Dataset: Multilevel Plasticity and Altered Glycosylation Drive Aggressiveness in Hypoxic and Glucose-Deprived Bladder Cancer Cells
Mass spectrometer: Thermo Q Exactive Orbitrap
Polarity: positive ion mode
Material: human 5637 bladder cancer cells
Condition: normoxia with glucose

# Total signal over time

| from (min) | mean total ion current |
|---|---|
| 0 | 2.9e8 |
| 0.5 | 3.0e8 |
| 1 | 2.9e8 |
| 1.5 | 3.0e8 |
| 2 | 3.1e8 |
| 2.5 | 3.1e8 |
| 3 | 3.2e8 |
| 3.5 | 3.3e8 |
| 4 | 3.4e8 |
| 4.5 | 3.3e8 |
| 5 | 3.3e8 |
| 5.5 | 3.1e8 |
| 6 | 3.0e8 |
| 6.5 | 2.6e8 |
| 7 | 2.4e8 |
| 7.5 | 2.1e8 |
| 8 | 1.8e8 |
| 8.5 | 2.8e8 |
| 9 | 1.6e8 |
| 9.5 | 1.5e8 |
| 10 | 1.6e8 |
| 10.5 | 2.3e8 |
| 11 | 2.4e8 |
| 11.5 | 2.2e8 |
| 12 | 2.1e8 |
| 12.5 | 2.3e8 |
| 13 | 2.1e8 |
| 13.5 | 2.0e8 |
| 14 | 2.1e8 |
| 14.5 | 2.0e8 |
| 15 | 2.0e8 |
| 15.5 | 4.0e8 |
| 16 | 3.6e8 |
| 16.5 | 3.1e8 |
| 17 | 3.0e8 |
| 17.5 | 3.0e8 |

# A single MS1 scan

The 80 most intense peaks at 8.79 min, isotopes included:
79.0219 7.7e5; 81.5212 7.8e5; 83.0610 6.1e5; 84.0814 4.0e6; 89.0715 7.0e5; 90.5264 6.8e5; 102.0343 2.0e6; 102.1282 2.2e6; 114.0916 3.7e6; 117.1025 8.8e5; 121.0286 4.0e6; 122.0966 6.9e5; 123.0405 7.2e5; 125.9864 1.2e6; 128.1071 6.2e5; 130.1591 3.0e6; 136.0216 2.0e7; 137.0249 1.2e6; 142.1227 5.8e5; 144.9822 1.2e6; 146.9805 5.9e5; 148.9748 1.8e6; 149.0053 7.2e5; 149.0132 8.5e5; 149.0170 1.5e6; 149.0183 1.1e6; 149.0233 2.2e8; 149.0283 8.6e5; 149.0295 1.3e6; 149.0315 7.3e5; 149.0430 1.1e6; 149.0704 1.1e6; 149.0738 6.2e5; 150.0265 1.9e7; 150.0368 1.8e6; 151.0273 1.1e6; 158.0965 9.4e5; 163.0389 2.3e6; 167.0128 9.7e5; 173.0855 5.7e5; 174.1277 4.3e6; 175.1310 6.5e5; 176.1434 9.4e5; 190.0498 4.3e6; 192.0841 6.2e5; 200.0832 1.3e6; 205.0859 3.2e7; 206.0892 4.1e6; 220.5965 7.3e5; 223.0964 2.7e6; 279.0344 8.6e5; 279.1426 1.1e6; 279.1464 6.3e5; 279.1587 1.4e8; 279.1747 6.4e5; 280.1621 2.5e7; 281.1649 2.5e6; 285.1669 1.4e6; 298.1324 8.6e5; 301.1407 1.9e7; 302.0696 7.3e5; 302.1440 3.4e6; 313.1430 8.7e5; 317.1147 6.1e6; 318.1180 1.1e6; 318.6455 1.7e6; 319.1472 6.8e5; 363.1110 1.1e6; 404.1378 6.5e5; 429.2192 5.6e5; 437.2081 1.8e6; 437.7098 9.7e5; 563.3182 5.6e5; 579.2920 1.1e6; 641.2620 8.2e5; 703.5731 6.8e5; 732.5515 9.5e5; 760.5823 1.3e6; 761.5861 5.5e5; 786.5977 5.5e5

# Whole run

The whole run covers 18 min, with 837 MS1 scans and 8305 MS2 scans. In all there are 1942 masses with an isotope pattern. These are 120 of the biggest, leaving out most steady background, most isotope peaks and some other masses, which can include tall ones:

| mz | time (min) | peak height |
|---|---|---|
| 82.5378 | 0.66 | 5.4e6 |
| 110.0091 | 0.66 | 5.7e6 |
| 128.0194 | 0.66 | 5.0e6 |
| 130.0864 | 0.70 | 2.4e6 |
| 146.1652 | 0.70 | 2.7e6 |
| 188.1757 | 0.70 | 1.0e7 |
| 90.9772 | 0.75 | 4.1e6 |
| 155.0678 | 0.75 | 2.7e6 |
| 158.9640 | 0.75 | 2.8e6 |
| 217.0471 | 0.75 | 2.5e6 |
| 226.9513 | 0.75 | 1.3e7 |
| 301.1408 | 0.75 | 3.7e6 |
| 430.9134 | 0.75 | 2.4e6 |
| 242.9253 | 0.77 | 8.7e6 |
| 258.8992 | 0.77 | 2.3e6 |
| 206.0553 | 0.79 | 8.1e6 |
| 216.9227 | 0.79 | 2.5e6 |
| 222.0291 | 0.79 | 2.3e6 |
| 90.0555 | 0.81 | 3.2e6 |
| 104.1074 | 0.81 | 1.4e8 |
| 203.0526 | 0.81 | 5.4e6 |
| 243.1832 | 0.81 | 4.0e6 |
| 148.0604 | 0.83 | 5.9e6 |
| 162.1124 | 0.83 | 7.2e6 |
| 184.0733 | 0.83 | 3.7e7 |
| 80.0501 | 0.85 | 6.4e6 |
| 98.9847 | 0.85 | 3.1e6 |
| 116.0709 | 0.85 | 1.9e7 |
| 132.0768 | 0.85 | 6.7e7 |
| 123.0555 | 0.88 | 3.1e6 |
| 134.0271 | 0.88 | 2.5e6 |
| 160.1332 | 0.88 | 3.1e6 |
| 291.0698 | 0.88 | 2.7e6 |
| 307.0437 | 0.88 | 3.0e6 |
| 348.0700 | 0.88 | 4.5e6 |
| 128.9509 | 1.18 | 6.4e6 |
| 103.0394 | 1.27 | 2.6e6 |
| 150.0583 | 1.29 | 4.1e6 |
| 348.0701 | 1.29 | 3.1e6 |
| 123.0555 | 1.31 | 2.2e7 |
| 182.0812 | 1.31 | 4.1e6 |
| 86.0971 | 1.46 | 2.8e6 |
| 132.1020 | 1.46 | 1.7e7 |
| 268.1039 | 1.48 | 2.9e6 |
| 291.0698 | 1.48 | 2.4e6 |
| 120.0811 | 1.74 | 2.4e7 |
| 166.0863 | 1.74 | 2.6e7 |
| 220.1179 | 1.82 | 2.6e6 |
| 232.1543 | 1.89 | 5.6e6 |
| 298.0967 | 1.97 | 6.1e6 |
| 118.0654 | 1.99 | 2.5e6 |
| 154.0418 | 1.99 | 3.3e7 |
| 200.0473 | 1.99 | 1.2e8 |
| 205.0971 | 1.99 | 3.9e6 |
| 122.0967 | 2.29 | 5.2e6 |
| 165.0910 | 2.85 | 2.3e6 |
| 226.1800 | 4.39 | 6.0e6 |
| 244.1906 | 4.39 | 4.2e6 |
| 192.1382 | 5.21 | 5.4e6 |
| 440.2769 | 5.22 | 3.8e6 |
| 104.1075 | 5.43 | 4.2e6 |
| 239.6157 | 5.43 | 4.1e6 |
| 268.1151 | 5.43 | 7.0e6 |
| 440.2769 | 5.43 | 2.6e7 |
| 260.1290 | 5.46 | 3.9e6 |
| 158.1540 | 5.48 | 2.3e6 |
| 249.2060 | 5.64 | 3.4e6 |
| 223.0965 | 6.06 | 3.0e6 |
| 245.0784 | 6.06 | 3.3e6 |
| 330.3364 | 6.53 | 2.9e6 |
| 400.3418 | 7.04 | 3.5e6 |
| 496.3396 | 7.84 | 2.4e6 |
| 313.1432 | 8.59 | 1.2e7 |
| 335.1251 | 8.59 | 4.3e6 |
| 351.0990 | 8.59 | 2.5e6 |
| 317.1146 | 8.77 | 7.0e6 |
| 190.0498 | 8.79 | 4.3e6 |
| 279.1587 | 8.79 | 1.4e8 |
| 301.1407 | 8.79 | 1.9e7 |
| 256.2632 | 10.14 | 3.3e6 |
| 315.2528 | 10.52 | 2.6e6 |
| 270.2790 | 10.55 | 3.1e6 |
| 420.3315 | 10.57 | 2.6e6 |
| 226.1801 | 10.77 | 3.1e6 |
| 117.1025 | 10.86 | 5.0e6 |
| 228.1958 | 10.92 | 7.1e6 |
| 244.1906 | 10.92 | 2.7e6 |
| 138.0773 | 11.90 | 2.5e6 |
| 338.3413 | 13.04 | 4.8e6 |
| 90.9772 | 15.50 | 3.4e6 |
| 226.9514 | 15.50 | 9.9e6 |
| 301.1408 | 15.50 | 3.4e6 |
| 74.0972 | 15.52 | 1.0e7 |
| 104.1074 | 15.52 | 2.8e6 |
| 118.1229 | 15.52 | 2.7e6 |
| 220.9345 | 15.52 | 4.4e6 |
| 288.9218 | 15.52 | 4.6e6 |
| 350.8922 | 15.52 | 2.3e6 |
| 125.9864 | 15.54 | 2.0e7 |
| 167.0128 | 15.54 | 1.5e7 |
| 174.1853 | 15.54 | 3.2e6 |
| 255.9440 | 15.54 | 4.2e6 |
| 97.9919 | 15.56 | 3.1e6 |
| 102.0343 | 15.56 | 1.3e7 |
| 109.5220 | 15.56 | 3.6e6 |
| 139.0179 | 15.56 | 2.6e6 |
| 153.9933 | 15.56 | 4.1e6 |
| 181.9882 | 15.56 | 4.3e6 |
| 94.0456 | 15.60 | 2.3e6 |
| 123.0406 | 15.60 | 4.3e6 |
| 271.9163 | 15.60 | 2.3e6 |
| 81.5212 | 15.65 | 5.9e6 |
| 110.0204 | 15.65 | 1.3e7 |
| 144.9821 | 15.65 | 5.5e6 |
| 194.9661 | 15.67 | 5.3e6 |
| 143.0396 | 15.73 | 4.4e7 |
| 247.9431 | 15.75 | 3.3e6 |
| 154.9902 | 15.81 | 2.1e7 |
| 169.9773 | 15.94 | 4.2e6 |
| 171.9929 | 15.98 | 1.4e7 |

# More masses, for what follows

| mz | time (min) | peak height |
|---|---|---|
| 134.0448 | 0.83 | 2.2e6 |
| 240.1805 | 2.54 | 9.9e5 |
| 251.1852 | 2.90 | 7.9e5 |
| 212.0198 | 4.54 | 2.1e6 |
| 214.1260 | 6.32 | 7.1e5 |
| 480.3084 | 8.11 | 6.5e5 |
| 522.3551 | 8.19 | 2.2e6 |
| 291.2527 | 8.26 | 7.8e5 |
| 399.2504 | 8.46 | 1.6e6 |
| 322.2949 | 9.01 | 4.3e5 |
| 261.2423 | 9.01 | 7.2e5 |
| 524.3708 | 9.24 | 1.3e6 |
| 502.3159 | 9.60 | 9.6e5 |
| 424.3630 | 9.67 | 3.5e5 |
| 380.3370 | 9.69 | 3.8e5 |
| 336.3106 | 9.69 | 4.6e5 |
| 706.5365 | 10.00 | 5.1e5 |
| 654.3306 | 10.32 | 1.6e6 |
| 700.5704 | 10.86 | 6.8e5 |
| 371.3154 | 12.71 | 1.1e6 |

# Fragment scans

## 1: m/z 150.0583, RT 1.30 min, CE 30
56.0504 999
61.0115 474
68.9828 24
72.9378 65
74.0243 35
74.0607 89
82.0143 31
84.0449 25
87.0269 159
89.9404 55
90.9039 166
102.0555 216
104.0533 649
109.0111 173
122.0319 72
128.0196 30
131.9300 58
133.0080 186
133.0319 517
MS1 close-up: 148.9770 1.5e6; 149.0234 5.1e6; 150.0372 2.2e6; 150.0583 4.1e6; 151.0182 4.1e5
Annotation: Methionine, C5H11NO2S, [M+H]+, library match (level 2). SMILES CSCCC(N)C(=O)O.
Peak formulas, by exact mass:
56.0504 C3H6N+ (loss of C2H6O2S)
61.0115 C2H5S+ (loss of C3H7NO2)
74.0243 C2H4NO2+ (loss of C3H8S)
74.0607 C3H8NO+ (loss of C2H4OS)
84.0449 C4H6NO+
87.0269 C4H7S+ (loss of CH5NO2)
102.0555 C4H8NO2+ (loss of CH4S)
104.0533 C4H10NS+ (loss of CH2O2)
133.0319 C5H9O2S+ (loss of NH3)

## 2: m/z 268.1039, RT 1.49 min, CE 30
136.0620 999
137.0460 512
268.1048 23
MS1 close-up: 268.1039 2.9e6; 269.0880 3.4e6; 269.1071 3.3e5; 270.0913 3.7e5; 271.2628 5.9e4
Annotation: [M+H]+ of C10H13N5O4, probably Adenosine, Nc1ncnc2c1ncn2C1OC(CO)C(O)C1O. Confidence 0.78.
Ranked candidates for C10H13N5O4 [M+H]+:
Adenosine, Nc1ncnc2c1ncn2C1OC(CO)C(O)C1O (78%)
not listed (22%)
Peak formulas, by exact mass:
136.0620 C5H6N5+ protonated adenine
137.0460 C5H5N4O+
268.1048 precursor

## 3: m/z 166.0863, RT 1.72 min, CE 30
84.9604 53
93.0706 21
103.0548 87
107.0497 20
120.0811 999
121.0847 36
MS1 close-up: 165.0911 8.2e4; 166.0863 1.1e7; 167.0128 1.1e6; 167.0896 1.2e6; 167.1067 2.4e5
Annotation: [M+H]+, C9H11NO2, NC(Cc1ccccc1)C(=O)O, Phenylalanine [level 2].
Peak formulas, by exact mass:
93.0706 C7H9+ (loss of C2H3NO2)
103.0548 C8H7+ (loss of CH5NO2)
107.0497 C7H7O+ (loss of C2H5NO)
120.0811 C8H10N+ (loss of CH2O2)

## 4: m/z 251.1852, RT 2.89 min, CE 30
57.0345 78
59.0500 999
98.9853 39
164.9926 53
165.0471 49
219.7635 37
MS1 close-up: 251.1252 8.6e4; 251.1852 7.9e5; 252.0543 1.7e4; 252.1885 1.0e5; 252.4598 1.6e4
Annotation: Tentatively Tetrapropylene glycol, CC(O)COC(C)COC(C)COC(C)CO (C12H26O5, [M+H]+). Confidence 0.51.
Ranked candidates for C12H26O5 [M+H]+:
Tetrapropylene glycol, CC(O)COC(C)COC(C)COC(C)CO (51%)
CC(O)COCC(C)OC(C)COCC(C)O (7%)
1-[2-[2-(2-hydroxypropoxy)propoxy]propoxy]propan-2-ol, CC(O)COCC(C)OCC(C)OCC(C)O (6%)
3-[3-[3-(3-hydroxypropoxy)propoxy]propoxy]propan-1-ol, OCCCOCCCOCCCOCCCO (4%)
not listed (32%)
Peak formulas, by exact mass:
57.0345 C3H5O+
59.0500 C3H7O+

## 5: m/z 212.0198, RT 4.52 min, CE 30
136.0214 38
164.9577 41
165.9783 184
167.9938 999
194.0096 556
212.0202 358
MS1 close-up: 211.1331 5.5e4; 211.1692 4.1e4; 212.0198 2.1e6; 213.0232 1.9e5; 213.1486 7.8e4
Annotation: Tentatively 2-(1,3-benzothiazol-2-ylsulfanyl)ethanol, OCCSc1nc2ccccc2s1 or a related isomer (C9H9NOS2, [M+H]+). Confidence 0.52.
Ranked candidates for C9H9NOS2 [M+H]+:
2-(1,3-benzothiazol-2-ylsulfanyl)ethanol, OCCSc1nc2ccccc2s1 (47%)
not listed (53%)
Peak formulas, by exact mass:
165.9783 C7H4NS2+ (loss of C2H6O)
167.9938 C7H6NS2+ (loss of C2H4O)
194.0096 C9H8NS2+ (loss of H2O)
212.0202 precursor

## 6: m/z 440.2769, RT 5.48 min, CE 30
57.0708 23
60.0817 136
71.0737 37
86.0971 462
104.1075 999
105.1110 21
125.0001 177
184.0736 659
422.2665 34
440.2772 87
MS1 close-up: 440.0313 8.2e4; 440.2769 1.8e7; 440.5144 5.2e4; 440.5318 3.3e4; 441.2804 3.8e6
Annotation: [M+H]+ of LPC 12:0, C20H42NO7P (rule-based lipid annotation).
Peak formulas, by exact mass:
60.0817 C3H10N+
86.0971 C5H12N+
104.1075 C5H14NO+
125.0001 C2H6O4P+
184.0736 C5H15NO4P+
440.2772 precursor

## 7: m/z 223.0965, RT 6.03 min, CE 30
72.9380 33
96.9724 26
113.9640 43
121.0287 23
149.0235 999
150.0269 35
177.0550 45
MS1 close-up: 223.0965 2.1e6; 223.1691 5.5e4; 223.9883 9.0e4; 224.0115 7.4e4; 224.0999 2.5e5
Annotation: Best structure, with high confidence: Diethyl phthalate, CCOC(=O)c1ccccc1C(=O)OCC (C12H14O4, [M+H]+). Confidence 0.93.
Ranked candidates for C12H14O4 [M+H]+:
Diethyl phthalate, CCOC(=O)c1ccccc1C(=O)OCC (93%)
not listed (7%)
Peak formulas, by exact mass:
149.0235 C8H5O3+ (loss of C4H10O)
177.0550 C10H9O3+ (loss of C2H6O)

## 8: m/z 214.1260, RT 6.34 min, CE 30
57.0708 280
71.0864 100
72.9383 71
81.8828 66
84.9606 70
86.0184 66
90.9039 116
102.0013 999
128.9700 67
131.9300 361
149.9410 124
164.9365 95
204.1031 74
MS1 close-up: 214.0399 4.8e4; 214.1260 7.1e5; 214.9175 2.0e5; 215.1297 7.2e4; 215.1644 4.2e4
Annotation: Tentatively Octhilinone, CCCCCCCCn1sccc1=O (C11H19NOS, [M+H]+). Confidence 0.51.
Ranked candidates for C11H19NOS [M+H]+:
Octhilinone, CCCCCCCCn1sccc1=O (51%)
2-octoxy-1,3-thiazole, CCCCCCCCOc1nccs1 (10%)
not listed (39%)
Peak formulas, by exact mass:
57.0708 C4H9+
71.0864 C5H11+
102.0013 C3H4NOS+

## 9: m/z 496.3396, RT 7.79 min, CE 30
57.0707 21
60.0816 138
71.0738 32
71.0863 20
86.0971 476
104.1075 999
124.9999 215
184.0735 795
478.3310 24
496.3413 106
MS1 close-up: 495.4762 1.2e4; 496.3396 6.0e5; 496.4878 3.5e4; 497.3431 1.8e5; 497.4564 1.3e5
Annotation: Fragments are those of a lysophosphatidylcholine. Mass fits LPC 16:0, C24H50NO7P, as [M+H]+.
Peak formulas, by exact mass:
60.0816 C3H10N+
86.0971 C5H12N+
104.1075 C5H14NO+
124.9999 C2H6O4P+
184.0735 C5H15NO4P+
496.3413 precursor

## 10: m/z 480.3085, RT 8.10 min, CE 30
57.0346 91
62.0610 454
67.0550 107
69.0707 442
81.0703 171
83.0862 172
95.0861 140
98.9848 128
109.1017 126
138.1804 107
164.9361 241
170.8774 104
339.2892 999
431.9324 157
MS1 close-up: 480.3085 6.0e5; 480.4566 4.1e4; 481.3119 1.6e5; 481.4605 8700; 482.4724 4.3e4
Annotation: lysophosphatidylethanolamine; LPE 18:1; C23H46NO7P; [M+H]+.
Peak formulas, by exact mass:
57.0346 C3H5O+
62.0610 C2H8NO+
67.0550 C5H7+
69.0707 C5H9+
81.0703 C6H9+
83.0862 C6H11+
95.0861 C7H11+
98.9848 H4O4P+
109.1017 C8H13+

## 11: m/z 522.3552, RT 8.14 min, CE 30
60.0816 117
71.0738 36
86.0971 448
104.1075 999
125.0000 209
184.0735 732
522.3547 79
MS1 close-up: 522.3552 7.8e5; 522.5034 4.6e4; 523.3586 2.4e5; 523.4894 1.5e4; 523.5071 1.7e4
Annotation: LPC 18:1, C26H52NO7P, [M+H]+; lysophosphatidylcholine by its class-specific fragments.
Peak formulas, by exact mass:
60.0816 C3H10N+
86.0971 C5H12N+
104.1075 C5H14NO+
125.0000 C2H6O4P+
184.0735 C5H15NO4P+
522.3547 precursor

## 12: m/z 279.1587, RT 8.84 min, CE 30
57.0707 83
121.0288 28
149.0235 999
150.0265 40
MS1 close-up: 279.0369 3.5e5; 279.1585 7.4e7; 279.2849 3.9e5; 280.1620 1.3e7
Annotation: Tentatively Dibutyl phthalate, CCCCOC(=O)c1ccccc1C(=O)OCCCC or a related isomer (C16H22O4, [M+H]+). Confidence 0.68.
Peak formulas, by exact mass:
57.0707 C4H9+
149.0235 C8H5O3+

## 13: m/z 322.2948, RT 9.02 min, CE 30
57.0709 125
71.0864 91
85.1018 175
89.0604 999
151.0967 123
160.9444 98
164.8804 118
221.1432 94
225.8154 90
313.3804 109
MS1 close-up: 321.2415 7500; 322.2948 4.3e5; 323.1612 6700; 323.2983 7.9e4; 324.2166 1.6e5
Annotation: Tentatively 2-[2-(2-undecoxyethoxy)ethoxy]ethanol, CCCCCCCCCCCOCCOCCOCCO or a related isomer (C17H36O4, [M+NH4]+). Confidence 0.68.
Peak formulas, by exact mass:
57.0709 C4H9+
71.0864 C5H11+
85.1018 C6H13+
151.0967 C6H15O4+

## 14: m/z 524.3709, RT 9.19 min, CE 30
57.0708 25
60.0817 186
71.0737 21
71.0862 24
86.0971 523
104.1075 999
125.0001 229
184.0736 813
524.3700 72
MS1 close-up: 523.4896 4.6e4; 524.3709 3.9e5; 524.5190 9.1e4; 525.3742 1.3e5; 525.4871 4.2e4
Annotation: Lipid: LPC 18:0 (C26H54NO7P, [M+H]+).
Peak formulas, by exact mass:
60.0817 C3H10N+
86.0971 C5H12N+
104.1075 C5H14NO+
125.0001 C2H6O4P+
184.0736 C5H15NO4P+
524.3700 precursor

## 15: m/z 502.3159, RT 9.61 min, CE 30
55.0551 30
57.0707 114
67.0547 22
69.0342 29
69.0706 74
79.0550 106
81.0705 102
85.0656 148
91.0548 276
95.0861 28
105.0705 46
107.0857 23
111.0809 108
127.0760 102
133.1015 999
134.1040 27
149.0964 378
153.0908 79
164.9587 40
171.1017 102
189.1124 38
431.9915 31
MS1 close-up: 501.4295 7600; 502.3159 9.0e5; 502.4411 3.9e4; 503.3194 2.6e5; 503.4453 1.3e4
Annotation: [M+NH4]+ of C29H40O6; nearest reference CCCc1ccc(C2OC(C(O)CO)C3OC(c4ccc(CCC)cc4)OC(CCC)C3O2)cc1, or a close isomer.
Peak formulas, by exact mass:
79.0550 C6H7+
85.0656 C5H9O+
91.0548 C7H7+
105.0705 C8H9+
133.1015 C10H13+
149.0964 C10H13O+
153.0908 C9H13O2+
171.1017 C9H15O3+
189.1124 C9H17O4+

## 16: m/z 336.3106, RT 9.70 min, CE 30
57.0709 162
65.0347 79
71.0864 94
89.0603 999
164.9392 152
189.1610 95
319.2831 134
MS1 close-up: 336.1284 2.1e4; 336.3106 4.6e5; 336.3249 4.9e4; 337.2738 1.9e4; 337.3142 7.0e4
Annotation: [M+NH4]+ of C18H38O4; probably Triethylene Glycol Monododecyl Ether, CCCCCCCCCCCCOCCOCCOCCO or a near isomer. Confidence 0.72.
Peak formulas, by exact mass:
57.0709 C4H9+
71.0864 C5H11+

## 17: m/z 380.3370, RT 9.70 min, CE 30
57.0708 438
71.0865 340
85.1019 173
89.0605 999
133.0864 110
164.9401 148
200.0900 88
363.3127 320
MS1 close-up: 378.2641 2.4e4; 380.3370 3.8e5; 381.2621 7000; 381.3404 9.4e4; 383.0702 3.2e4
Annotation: [M+NH4]+ of C20H42O5; probably 3,6,9,12-Tetraoxatetracosan-1-ol, CCCCCCCCCCCCOCCOCCOCCOCCO or a near isomer. Confidence 0.76.
Peak formulas, by exact mass:
57.0708 C4H9+
71.0865 C5H11+
85.1019 C6H13+
363.3127 C20H43O5+ (loss of NH3)

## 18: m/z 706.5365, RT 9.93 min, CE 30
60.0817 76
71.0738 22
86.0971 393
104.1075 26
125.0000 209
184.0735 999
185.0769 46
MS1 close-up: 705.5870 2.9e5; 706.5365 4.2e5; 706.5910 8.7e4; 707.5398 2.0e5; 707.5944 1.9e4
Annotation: phosphatidylcholine; PC 30:0; C38H76NO8P; [M+H]+. Sum composition; the individual chains are not resolved.
Peak formulas, by exact mass:
60.0817 C3H10N+
86.0971 C5H12N+
125.0000 C2H6O4P+
184.0735 C5H15NO4P+

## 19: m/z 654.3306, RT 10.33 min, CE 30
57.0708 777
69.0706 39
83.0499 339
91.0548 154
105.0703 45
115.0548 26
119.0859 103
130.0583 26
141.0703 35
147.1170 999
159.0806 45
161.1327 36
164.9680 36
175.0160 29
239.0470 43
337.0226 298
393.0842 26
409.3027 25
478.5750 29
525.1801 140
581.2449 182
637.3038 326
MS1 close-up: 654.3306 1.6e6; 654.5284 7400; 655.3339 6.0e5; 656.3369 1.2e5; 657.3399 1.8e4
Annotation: Tentatively CC(C)(C)c1ccc(OP2(=O)OCC3(CO2)COP(=O)(Oc2ccc(C(C)(C)C)cc2C(C)(C)C)OC3)c(C(C)(C)C)c1 (C33H50O8P2, [M+NH4]+). Confidence 0.54.
Ranked candidates for C33H50O8P2 [M+NH4]+:
CC(C)(C)c1ccc(OP2(=O)OCC3(CO2)COP(=O)(Oc2ccc(C(C)(C)C)cc2C(C)(C)C)OC3)c(C(C)(C)C)c1 (54%)
not listed (46%)
Peak formulas, by exact mass:
57.0708 C4H9+
83.0499 C5H7O+
91.0548 C7H7+
105.0703 C8H9+
119.0859 C9H11+
147.1170 C11H15+
159.0806 C11H11O+
239.0470 C11H12O4P+
581.2449 C29H43O8P2+ (loss of C4H11N)

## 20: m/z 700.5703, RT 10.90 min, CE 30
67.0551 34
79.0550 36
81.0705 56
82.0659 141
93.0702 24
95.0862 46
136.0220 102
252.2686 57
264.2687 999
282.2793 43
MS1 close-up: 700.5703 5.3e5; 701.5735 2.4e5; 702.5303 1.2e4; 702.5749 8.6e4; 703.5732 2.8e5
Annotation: Lipid: HexCer 18:1;O2/16:0 (C40H77NO8, [M+H]+).
Peak formulas, by exact mass:
81.0705 C6H9+
82.0659 C5H8N+
95.0862 C7H11+
252.2686 C17H34N+
264.2687 C18H34N+
282.2793 C18H36NO+

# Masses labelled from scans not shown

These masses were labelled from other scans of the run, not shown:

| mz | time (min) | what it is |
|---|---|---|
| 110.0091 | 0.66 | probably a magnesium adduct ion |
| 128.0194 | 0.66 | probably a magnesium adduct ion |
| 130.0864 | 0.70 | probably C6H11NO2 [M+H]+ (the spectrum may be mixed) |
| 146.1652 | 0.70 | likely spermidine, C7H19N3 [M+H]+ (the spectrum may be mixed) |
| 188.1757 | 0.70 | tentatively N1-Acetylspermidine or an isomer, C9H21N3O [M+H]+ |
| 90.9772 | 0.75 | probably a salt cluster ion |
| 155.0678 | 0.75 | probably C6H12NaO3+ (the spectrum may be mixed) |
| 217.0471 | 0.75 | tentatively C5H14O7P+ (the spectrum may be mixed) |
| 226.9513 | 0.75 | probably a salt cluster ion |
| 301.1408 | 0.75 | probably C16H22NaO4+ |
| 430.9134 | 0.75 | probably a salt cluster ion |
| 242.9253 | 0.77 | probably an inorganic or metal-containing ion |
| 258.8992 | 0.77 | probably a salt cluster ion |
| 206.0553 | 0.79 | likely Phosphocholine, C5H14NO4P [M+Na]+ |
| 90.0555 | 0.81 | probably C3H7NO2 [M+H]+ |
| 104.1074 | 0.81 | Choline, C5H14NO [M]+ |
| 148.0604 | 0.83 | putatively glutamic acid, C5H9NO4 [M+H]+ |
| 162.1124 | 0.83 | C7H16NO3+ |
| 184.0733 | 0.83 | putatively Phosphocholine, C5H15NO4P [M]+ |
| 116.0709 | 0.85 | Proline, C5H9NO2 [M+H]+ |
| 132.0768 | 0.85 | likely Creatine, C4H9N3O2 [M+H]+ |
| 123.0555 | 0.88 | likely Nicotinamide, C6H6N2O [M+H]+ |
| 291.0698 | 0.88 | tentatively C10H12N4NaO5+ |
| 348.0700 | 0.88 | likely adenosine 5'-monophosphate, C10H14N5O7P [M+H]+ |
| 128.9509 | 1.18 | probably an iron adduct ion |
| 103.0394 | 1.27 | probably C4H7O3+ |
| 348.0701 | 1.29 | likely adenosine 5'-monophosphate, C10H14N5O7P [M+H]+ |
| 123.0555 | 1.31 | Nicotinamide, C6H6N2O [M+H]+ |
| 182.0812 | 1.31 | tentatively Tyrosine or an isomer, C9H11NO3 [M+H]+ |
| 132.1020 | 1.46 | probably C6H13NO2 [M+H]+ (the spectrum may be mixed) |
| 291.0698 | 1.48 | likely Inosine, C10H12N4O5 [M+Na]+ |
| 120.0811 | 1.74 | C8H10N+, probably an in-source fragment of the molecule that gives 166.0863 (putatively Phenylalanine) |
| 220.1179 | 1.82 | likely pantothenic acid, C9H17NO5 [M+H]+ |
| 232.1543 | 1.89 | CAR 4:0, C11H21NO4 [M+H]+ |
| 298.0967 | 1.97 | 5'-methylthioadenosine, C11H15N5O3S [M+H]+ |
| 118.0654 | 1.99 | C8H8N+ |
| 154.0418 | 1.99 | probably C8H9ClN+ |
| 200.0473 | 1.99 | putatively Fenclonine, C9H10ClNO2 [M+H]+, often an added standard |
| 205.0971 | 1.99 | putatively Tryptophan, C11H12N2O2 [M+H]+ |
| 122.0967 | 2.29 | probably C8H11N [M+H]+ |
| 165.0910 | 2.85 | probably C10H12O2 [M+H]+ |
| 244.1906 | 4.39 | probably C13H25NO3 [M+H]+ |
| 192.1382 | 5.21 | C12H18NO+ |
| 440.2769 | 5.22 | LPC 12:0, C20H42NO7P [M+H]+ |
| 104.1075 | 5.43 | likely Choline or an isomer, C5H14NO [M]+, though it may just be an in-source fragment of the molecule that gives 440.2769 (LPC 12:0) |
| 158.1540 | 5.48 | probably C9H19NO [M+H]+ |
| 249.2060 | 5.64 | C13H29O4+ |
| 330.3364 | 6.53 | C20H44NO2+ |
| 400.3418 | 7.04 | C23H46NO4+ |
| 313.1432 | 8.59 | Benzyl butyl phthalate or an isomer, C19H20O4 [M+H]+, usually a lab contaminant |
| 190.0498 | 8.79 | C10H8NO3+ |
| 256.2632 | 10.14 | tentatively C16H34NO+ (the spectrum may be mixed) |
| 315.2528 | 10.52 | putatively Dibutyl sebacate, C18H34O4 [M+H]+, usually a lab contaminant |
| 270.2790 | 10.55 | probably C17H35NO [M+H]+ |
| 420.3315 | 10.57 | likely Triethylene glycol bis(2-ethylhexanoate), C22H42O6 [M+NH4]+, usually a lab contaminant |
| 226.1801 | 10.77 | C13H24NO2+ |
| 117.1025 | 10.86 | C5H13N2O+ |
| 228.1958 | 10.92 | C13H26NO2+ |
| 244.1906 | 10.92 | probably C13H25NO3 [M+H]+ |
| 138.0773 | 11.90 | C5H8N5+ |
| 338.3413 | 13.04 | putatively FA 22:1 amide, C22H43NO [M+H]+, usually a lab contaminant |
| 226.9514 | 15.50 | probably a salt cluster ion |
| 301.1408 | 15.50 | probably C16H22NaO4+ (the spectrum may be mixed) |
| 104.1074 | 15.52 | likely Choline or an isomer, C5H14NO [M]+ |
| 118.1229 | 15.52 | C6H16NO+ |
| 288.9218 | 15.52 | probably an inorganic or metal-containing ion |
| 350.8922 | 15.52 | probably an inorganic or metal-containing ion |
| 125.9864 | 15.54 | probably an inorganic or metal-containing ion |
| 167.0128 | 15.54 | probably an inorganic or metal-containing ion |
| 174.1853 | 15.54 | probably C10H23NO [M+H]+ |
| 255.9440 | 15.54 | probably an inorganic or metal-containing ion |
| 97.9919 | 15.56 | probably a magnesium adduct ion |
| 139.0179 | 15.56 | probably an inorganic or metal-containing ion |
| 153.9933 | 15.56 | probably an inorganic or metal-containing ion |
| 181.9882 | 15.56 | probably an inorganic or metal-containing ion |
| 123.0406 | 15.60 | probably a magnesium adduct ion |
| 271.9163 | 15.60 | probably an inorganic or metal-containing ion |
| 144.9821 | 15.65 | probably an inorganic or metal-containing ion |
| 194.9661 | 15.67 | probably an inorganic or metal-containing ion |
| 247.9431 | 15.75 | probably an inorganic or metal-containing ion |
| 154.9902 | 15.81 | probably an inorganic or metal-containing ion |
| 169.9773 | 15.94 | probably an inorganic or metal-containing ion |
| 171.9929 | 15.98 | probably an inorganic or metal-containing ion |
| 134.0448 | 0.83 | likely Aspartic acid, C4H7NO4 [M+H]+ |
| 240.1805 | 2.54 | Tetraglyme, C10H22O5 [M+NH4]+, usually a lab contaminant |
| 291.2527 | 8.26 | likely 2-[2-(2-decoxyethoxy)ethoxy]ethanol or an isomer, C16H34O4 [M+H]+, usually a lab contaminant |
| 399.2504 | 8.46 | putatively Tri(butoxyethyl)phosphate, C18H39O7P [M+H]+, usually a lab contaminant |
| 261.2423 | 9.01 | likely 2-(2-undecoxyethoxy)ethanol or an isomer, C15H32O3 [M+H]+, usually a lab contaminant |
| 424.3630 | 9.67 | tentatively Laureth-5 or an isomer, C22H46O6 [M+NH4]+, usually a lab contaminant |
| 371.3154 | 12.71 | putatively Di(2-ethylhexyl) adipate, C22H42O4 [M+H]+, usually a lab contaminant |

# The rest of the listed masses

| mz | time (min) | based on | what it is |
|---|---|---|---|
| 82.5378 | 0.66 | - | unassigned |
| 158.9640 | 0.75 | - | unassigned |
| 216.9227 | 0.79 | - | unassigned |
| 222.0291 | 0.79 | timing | probably [M+K]+ of the molecule that gives 206.0553 (likely Phosphocholine) |
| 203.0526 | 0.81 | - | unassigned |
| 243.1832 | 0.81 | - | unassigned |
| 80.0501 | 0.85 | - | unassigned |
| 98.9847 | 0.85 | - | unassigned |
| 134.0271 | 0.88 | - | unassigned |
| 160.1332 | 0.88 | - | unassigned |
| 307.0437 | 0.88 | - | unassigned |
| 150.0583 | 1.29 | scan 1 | putatively Methionine, C5H11NO2S [M+H]+ |
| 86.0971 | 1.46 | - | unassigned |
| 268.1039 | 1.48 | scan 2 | likely Adenosine, C10H13N5O4 [M+H]+ |
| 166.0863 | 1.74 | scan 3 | putatively Phenylalanine, C9H11NO2 [M+H]+ |
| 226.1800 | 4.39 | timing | probably [M+H-H2O]+ of the molecule that gives 244.1906 (C13H25NO3) |
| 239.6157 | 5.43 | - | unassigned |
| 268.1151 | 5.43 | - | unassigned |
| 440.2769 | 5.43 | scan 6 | LPC 12:0, C20H42NO7P [M+H]+ |
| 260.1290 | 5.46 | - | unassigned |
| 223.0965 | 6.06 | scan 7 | Diethyl phthalate, C12H14O4 [M+H]+, usually a lab contaminant |
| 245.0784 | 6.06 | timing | probably [M+Na]+ of the molecule that gives 223.0965 (Diethyl phthalate), usually a lab contaminant |
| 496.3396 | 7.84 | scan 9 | LPC 16:0, C24H50NO7P [M+H]+ |
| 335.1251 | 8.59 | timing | probably [M+Na]+ of the molecule that gives 313.1432 (Benzyl butyl phthalate or an isomer), usually a lab contaminant |
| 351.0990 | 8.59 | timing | probably [M+K]+ of the molecule that gives 313.1432 (Benzyl butyl phthalate or an isomer), usually a lab contaminant |
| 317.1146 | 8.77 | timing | probably [M+K]+ of the molecule that gives 279.1587 (tentatively Dibutyl phthalate or an isomer), usually a lab contaminant |
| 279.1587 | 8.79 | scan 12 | tentatively Dibutyl phthalate or an isomer, C16H22O4 [M+H]+, usually a lab contaminant |
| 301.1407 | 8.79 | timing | probably [M+Na]+ of the molecule that gives 279.1587 (tentatively Dibutyl phthalate or an isomer), usually a lab contaminant |
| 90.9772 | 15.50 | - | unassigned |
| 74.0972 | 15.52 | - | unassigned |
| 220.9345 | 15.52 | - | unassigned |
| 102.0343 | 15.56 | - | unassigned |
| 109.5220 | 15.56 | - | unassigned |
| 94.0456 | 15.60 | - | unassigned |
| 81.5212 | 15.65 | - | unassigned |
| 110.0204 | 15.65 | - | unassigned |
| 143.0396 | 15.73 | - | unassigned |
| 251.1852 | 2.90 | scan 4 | tentatively Tetrapropylene glycol, C12H26O5 [M+H]+, usually a lab contaminant |
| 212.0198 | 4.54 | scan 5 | tentatively 2-(1,3-benzothiazol-2-ylsulfanyl)ethanol or an isomer, C9H9NOS2 [M+H]+, usually a lab contaminant |
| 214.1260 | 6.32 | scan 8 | tentatively Octhilinone, C11H19NOS [M+H]+, usually a lab contaminant |
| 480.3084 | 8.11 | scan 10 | LPE 18:1, C23H46NO7P [M+H]+ |
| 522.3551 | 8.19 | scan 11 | LPC 18:1, C26H52NO7P [M+H]+ |
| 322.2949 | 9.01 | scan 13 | tentatively 2-[2-(2-undecoxyethoxy)ethoxy]ethanol or an isomer, C17H36O4 [M+NH4]+, usually a lab contaminant |
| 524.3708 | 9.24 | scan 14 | LPC 18:0, C26H54NO7P [M+H]+ |
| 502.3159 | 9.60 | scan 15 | tentatively CCCc1ccc(C2OC(C(O)CO)C3OC(c4ccc(CCC)cc4)OC(CCC)C3O2)cc1 or an isomer, C29H40O6 [M+NH4]+ |
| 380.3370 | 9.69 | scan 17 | likely 3,6,9,12-Tetraoxatetracosan-1-ol or an isomer, C20H42O5 [M+NH4]+, usually a lab contaminant |
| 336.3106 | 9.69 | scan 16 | likely Triethylene Glycol Monododecyl Ether or an isomer, C18H38O4 [M+NH4]+, usually a lab contaminant |
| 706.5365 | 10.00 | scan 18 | PC 30:0, C38H76NO8P [M+H]+ |
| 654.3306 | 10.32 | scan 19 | tentatively CC(C)(C)c1ccc(OP2(=O)OCC3(CO2)COP(=O)(Oc2ccc(C(C)(C)C)cc2C(C)(C)C)OC3)c(C(C)(C)C)c1, C33H50O8P2 [M+NH4]+, usually a lab contaminant |
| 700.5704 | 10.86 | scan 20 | HexCer 18:1;O2/16:0, C40H77NO8 [M+H]+ |

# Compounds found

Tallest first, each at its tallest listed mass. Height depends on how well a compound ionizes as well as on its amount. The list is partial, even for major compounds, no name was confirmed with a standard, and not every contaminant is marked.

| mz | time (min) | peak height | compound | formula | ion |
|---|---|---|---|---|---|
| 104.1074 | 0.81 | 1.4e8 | Choline | C5H14NO | [M]+ |
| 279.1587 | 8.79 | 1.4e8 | tentatively Dibutyl phthalate or an isomer, usually a lab contaminant | C16H22O4 | [M+H]+ |
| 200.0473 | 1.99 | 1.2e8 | putatively Fenclonine, often an added standard | C9H10ClNO2 | [M+H]+ |
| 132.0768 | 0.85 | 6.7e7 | likely Creatine | C4H9N3O2 | [M+H]+ |
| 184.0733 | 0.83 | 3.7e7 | putatively Phosphocholine | C5H15NO4P | [M]+ |
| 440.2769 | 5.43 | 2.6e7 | LPC 12:0 | C20H42NO7P | [M+H]+ |
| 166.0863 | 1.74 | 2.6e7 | putatively Phenylalanine | C9H11NO2 | [M+H]+ |
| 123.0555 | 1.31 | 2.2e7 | Nicotinamide | C6H6N2O | [M+H]+ |
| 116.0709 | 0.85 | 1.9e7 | Proline | C5H9NO2 | [M+H]+ |
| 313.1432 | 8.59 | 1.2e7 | Benzyl butyl phthalate or an isomer, usually a lab contaminant | C19H20O4 | [M+H]+ |
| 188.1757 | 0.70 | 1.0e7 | tentatively N1-Acetylspermidine or an isomer | C9H21N3O | [M+H]+ |
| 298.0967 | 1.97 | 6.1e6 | 5'-methylthioadenosine | C11H15N5O3S | [M+H]+ |
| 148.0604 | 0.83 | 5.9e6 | putatively glutamic acid | C5H9NO4 | [M+H]+ |
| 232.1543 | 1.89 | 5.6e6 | CAR 4:0 | C11H21NO4 | [M+H]+ |
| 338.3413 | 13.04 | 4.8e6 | putatively FA 22:1 amide, usually a lab contaminant | C22H43NO | [M+H]+ |
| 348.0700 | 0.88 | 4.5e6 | likely adenosine 5'-monophosphate | C10H14N5O7P | [M+H]+ |
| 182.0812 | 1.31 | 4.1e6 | tentatively Tyrosine or an isomer | C9H11NO3 | [M+H]+ |
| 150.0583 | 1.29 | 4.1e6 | putatively Methionine | C5H11NO2S | [M+H]+ |
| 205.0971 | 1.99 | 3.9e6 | putatively Tryptophan | C11H12N2O2 | [M+H]+ |
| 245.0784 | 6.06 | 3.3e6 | Diethyl phthalate, usually a lab contaminant | C12H14O4 | probably [M+Na]+ |
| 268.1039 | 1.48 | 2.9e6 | likely Adenosine | C10H13N5O4 | [M+H]+ |
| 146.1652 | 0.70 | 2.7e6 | likely spermidine (the spectrum may be mixed) | C7H19N3 | [M+H]+ |
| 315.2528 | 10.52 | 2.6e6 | putatively Dibutyl sebacate, usually a lab contaminant | C18H34O4 | [M+H]+ |
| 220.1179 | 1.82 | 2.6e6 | likely pantothenic acid | C9H17NO5 | [M+H]+ |
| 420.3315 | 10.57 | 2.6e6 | likely Triethylene glycol bis(2-ethylhexanoate), usually a lab contaminant | C22H42O6 | [M+NH4]+ |
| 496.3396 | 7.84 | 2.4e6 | LPC 16:0 | C24H50NO7P | [M+H]+ |
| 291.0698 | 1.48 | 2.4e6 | likely Inosine | C10H12N4O5 | [M+Na]+ |
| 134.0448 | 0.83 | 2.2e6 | likely Aspartic acid | C4H7NO4 | [M+H]+ |
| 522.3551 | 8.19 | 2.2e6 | LPC 18:1 | C26H52NO7P | [M+H]+ |
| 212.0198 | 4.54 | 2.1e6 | tentatively 2-(1,3-benzothiazol-2-ylsulfanyl)ethanol or an isomer, usually a lab contaminant | C9H9NOS2 | [M+H]+ |
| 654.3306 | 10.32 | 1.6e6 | tentatively CC(C)(C)c1ccc(OP2(=O)OCC3(CO2)COP(=O)(Oc2ccc(C(C)(C)C)cc2C(C)(C)C)OC3)c(C(C)(C)C)c1, usually a lab contaminant | C33H50O8P2 | [M+NH4]+ |
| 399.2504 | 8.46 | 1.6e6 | putatively Tri(butoxyethyl)phosphate, usually a lab contaminant | C18H39O7P | [M+H]+ |
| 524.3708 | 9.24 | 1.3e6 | LPC 18:0 | C26H54NO7P | [M+H]+ |
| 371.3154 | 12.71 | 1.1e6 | putatively Di(2-ethylhexyl) adipate, usually a lab contaminant | C22H42O4 | [M+H]+ |
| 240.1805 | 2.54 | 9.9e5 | Tetraglyme, usually a lab contaminant | C10H22O5 | [M+NH4]+ |
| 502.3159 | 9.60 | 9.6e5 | tentatively CCCc1ccc(C2OC(C(O)CO)C3OC(c4ccc(CCC)cc4)OC(CCC)C3O2)cc1 or an isomer | C29H40O6 | [M+NH4]+ |
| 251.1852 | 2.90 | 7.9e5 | tentatively Tetrapropylene glycol, usually a lab contaminant | C12H26O5 | [M+H]+ |
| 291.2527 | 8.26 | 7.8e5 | likely 2-[2-(2-decoxyethoxy)ethoxy]ethanol or an isomer, usually a lab contaminant | C16H34O4 | [M+H]+ |
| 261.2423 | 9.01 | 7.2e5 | likely 2-(2-undecoxyethoxy)ethanol or an isomer, usually a lab contaminant | C15H32O3 | [M+H]+ |
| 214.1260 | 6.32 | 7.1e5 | tentatively Octhilinone, usually a lab contaminant | C11H19NOS | [M+H]+ |
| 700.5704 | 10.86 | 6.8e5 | HexCer 18:1;O2/16:0 | C40H77NO8 | [M+H]+ |
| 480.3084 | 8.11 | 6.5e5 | LPE 18:1 | C23H46NO7P | [M+H]+ |
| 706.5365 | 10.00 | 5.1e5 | PC 30:0 | C38H76NO8P | [M+H]+ |
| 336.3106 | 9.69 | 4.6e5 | likely Triethylene Glycol Monododecyl Ether or an isomer, usually a lab contaminant | C18H38O4 | [M+NH4]+ |
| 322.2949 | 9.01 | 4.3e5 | tentatively 2-[2-(2-undecoxyethoxy)ethoxy]ethanol or an isomer, usually a lab contaminant | C17H36O4 | [M+NH4]+ |
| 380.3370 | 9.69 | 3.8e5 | likely 3,6,9,12-Tetraoxatetracosan-1-ol or an isomer, usually a lab contaminant | C20H42O5 | [M+NH4]+ |
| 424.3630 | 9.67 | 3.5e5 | tentatively Laureth-5 or an isomer, usually a lab contaminant | C22H46O6 | [M+NH4]+ |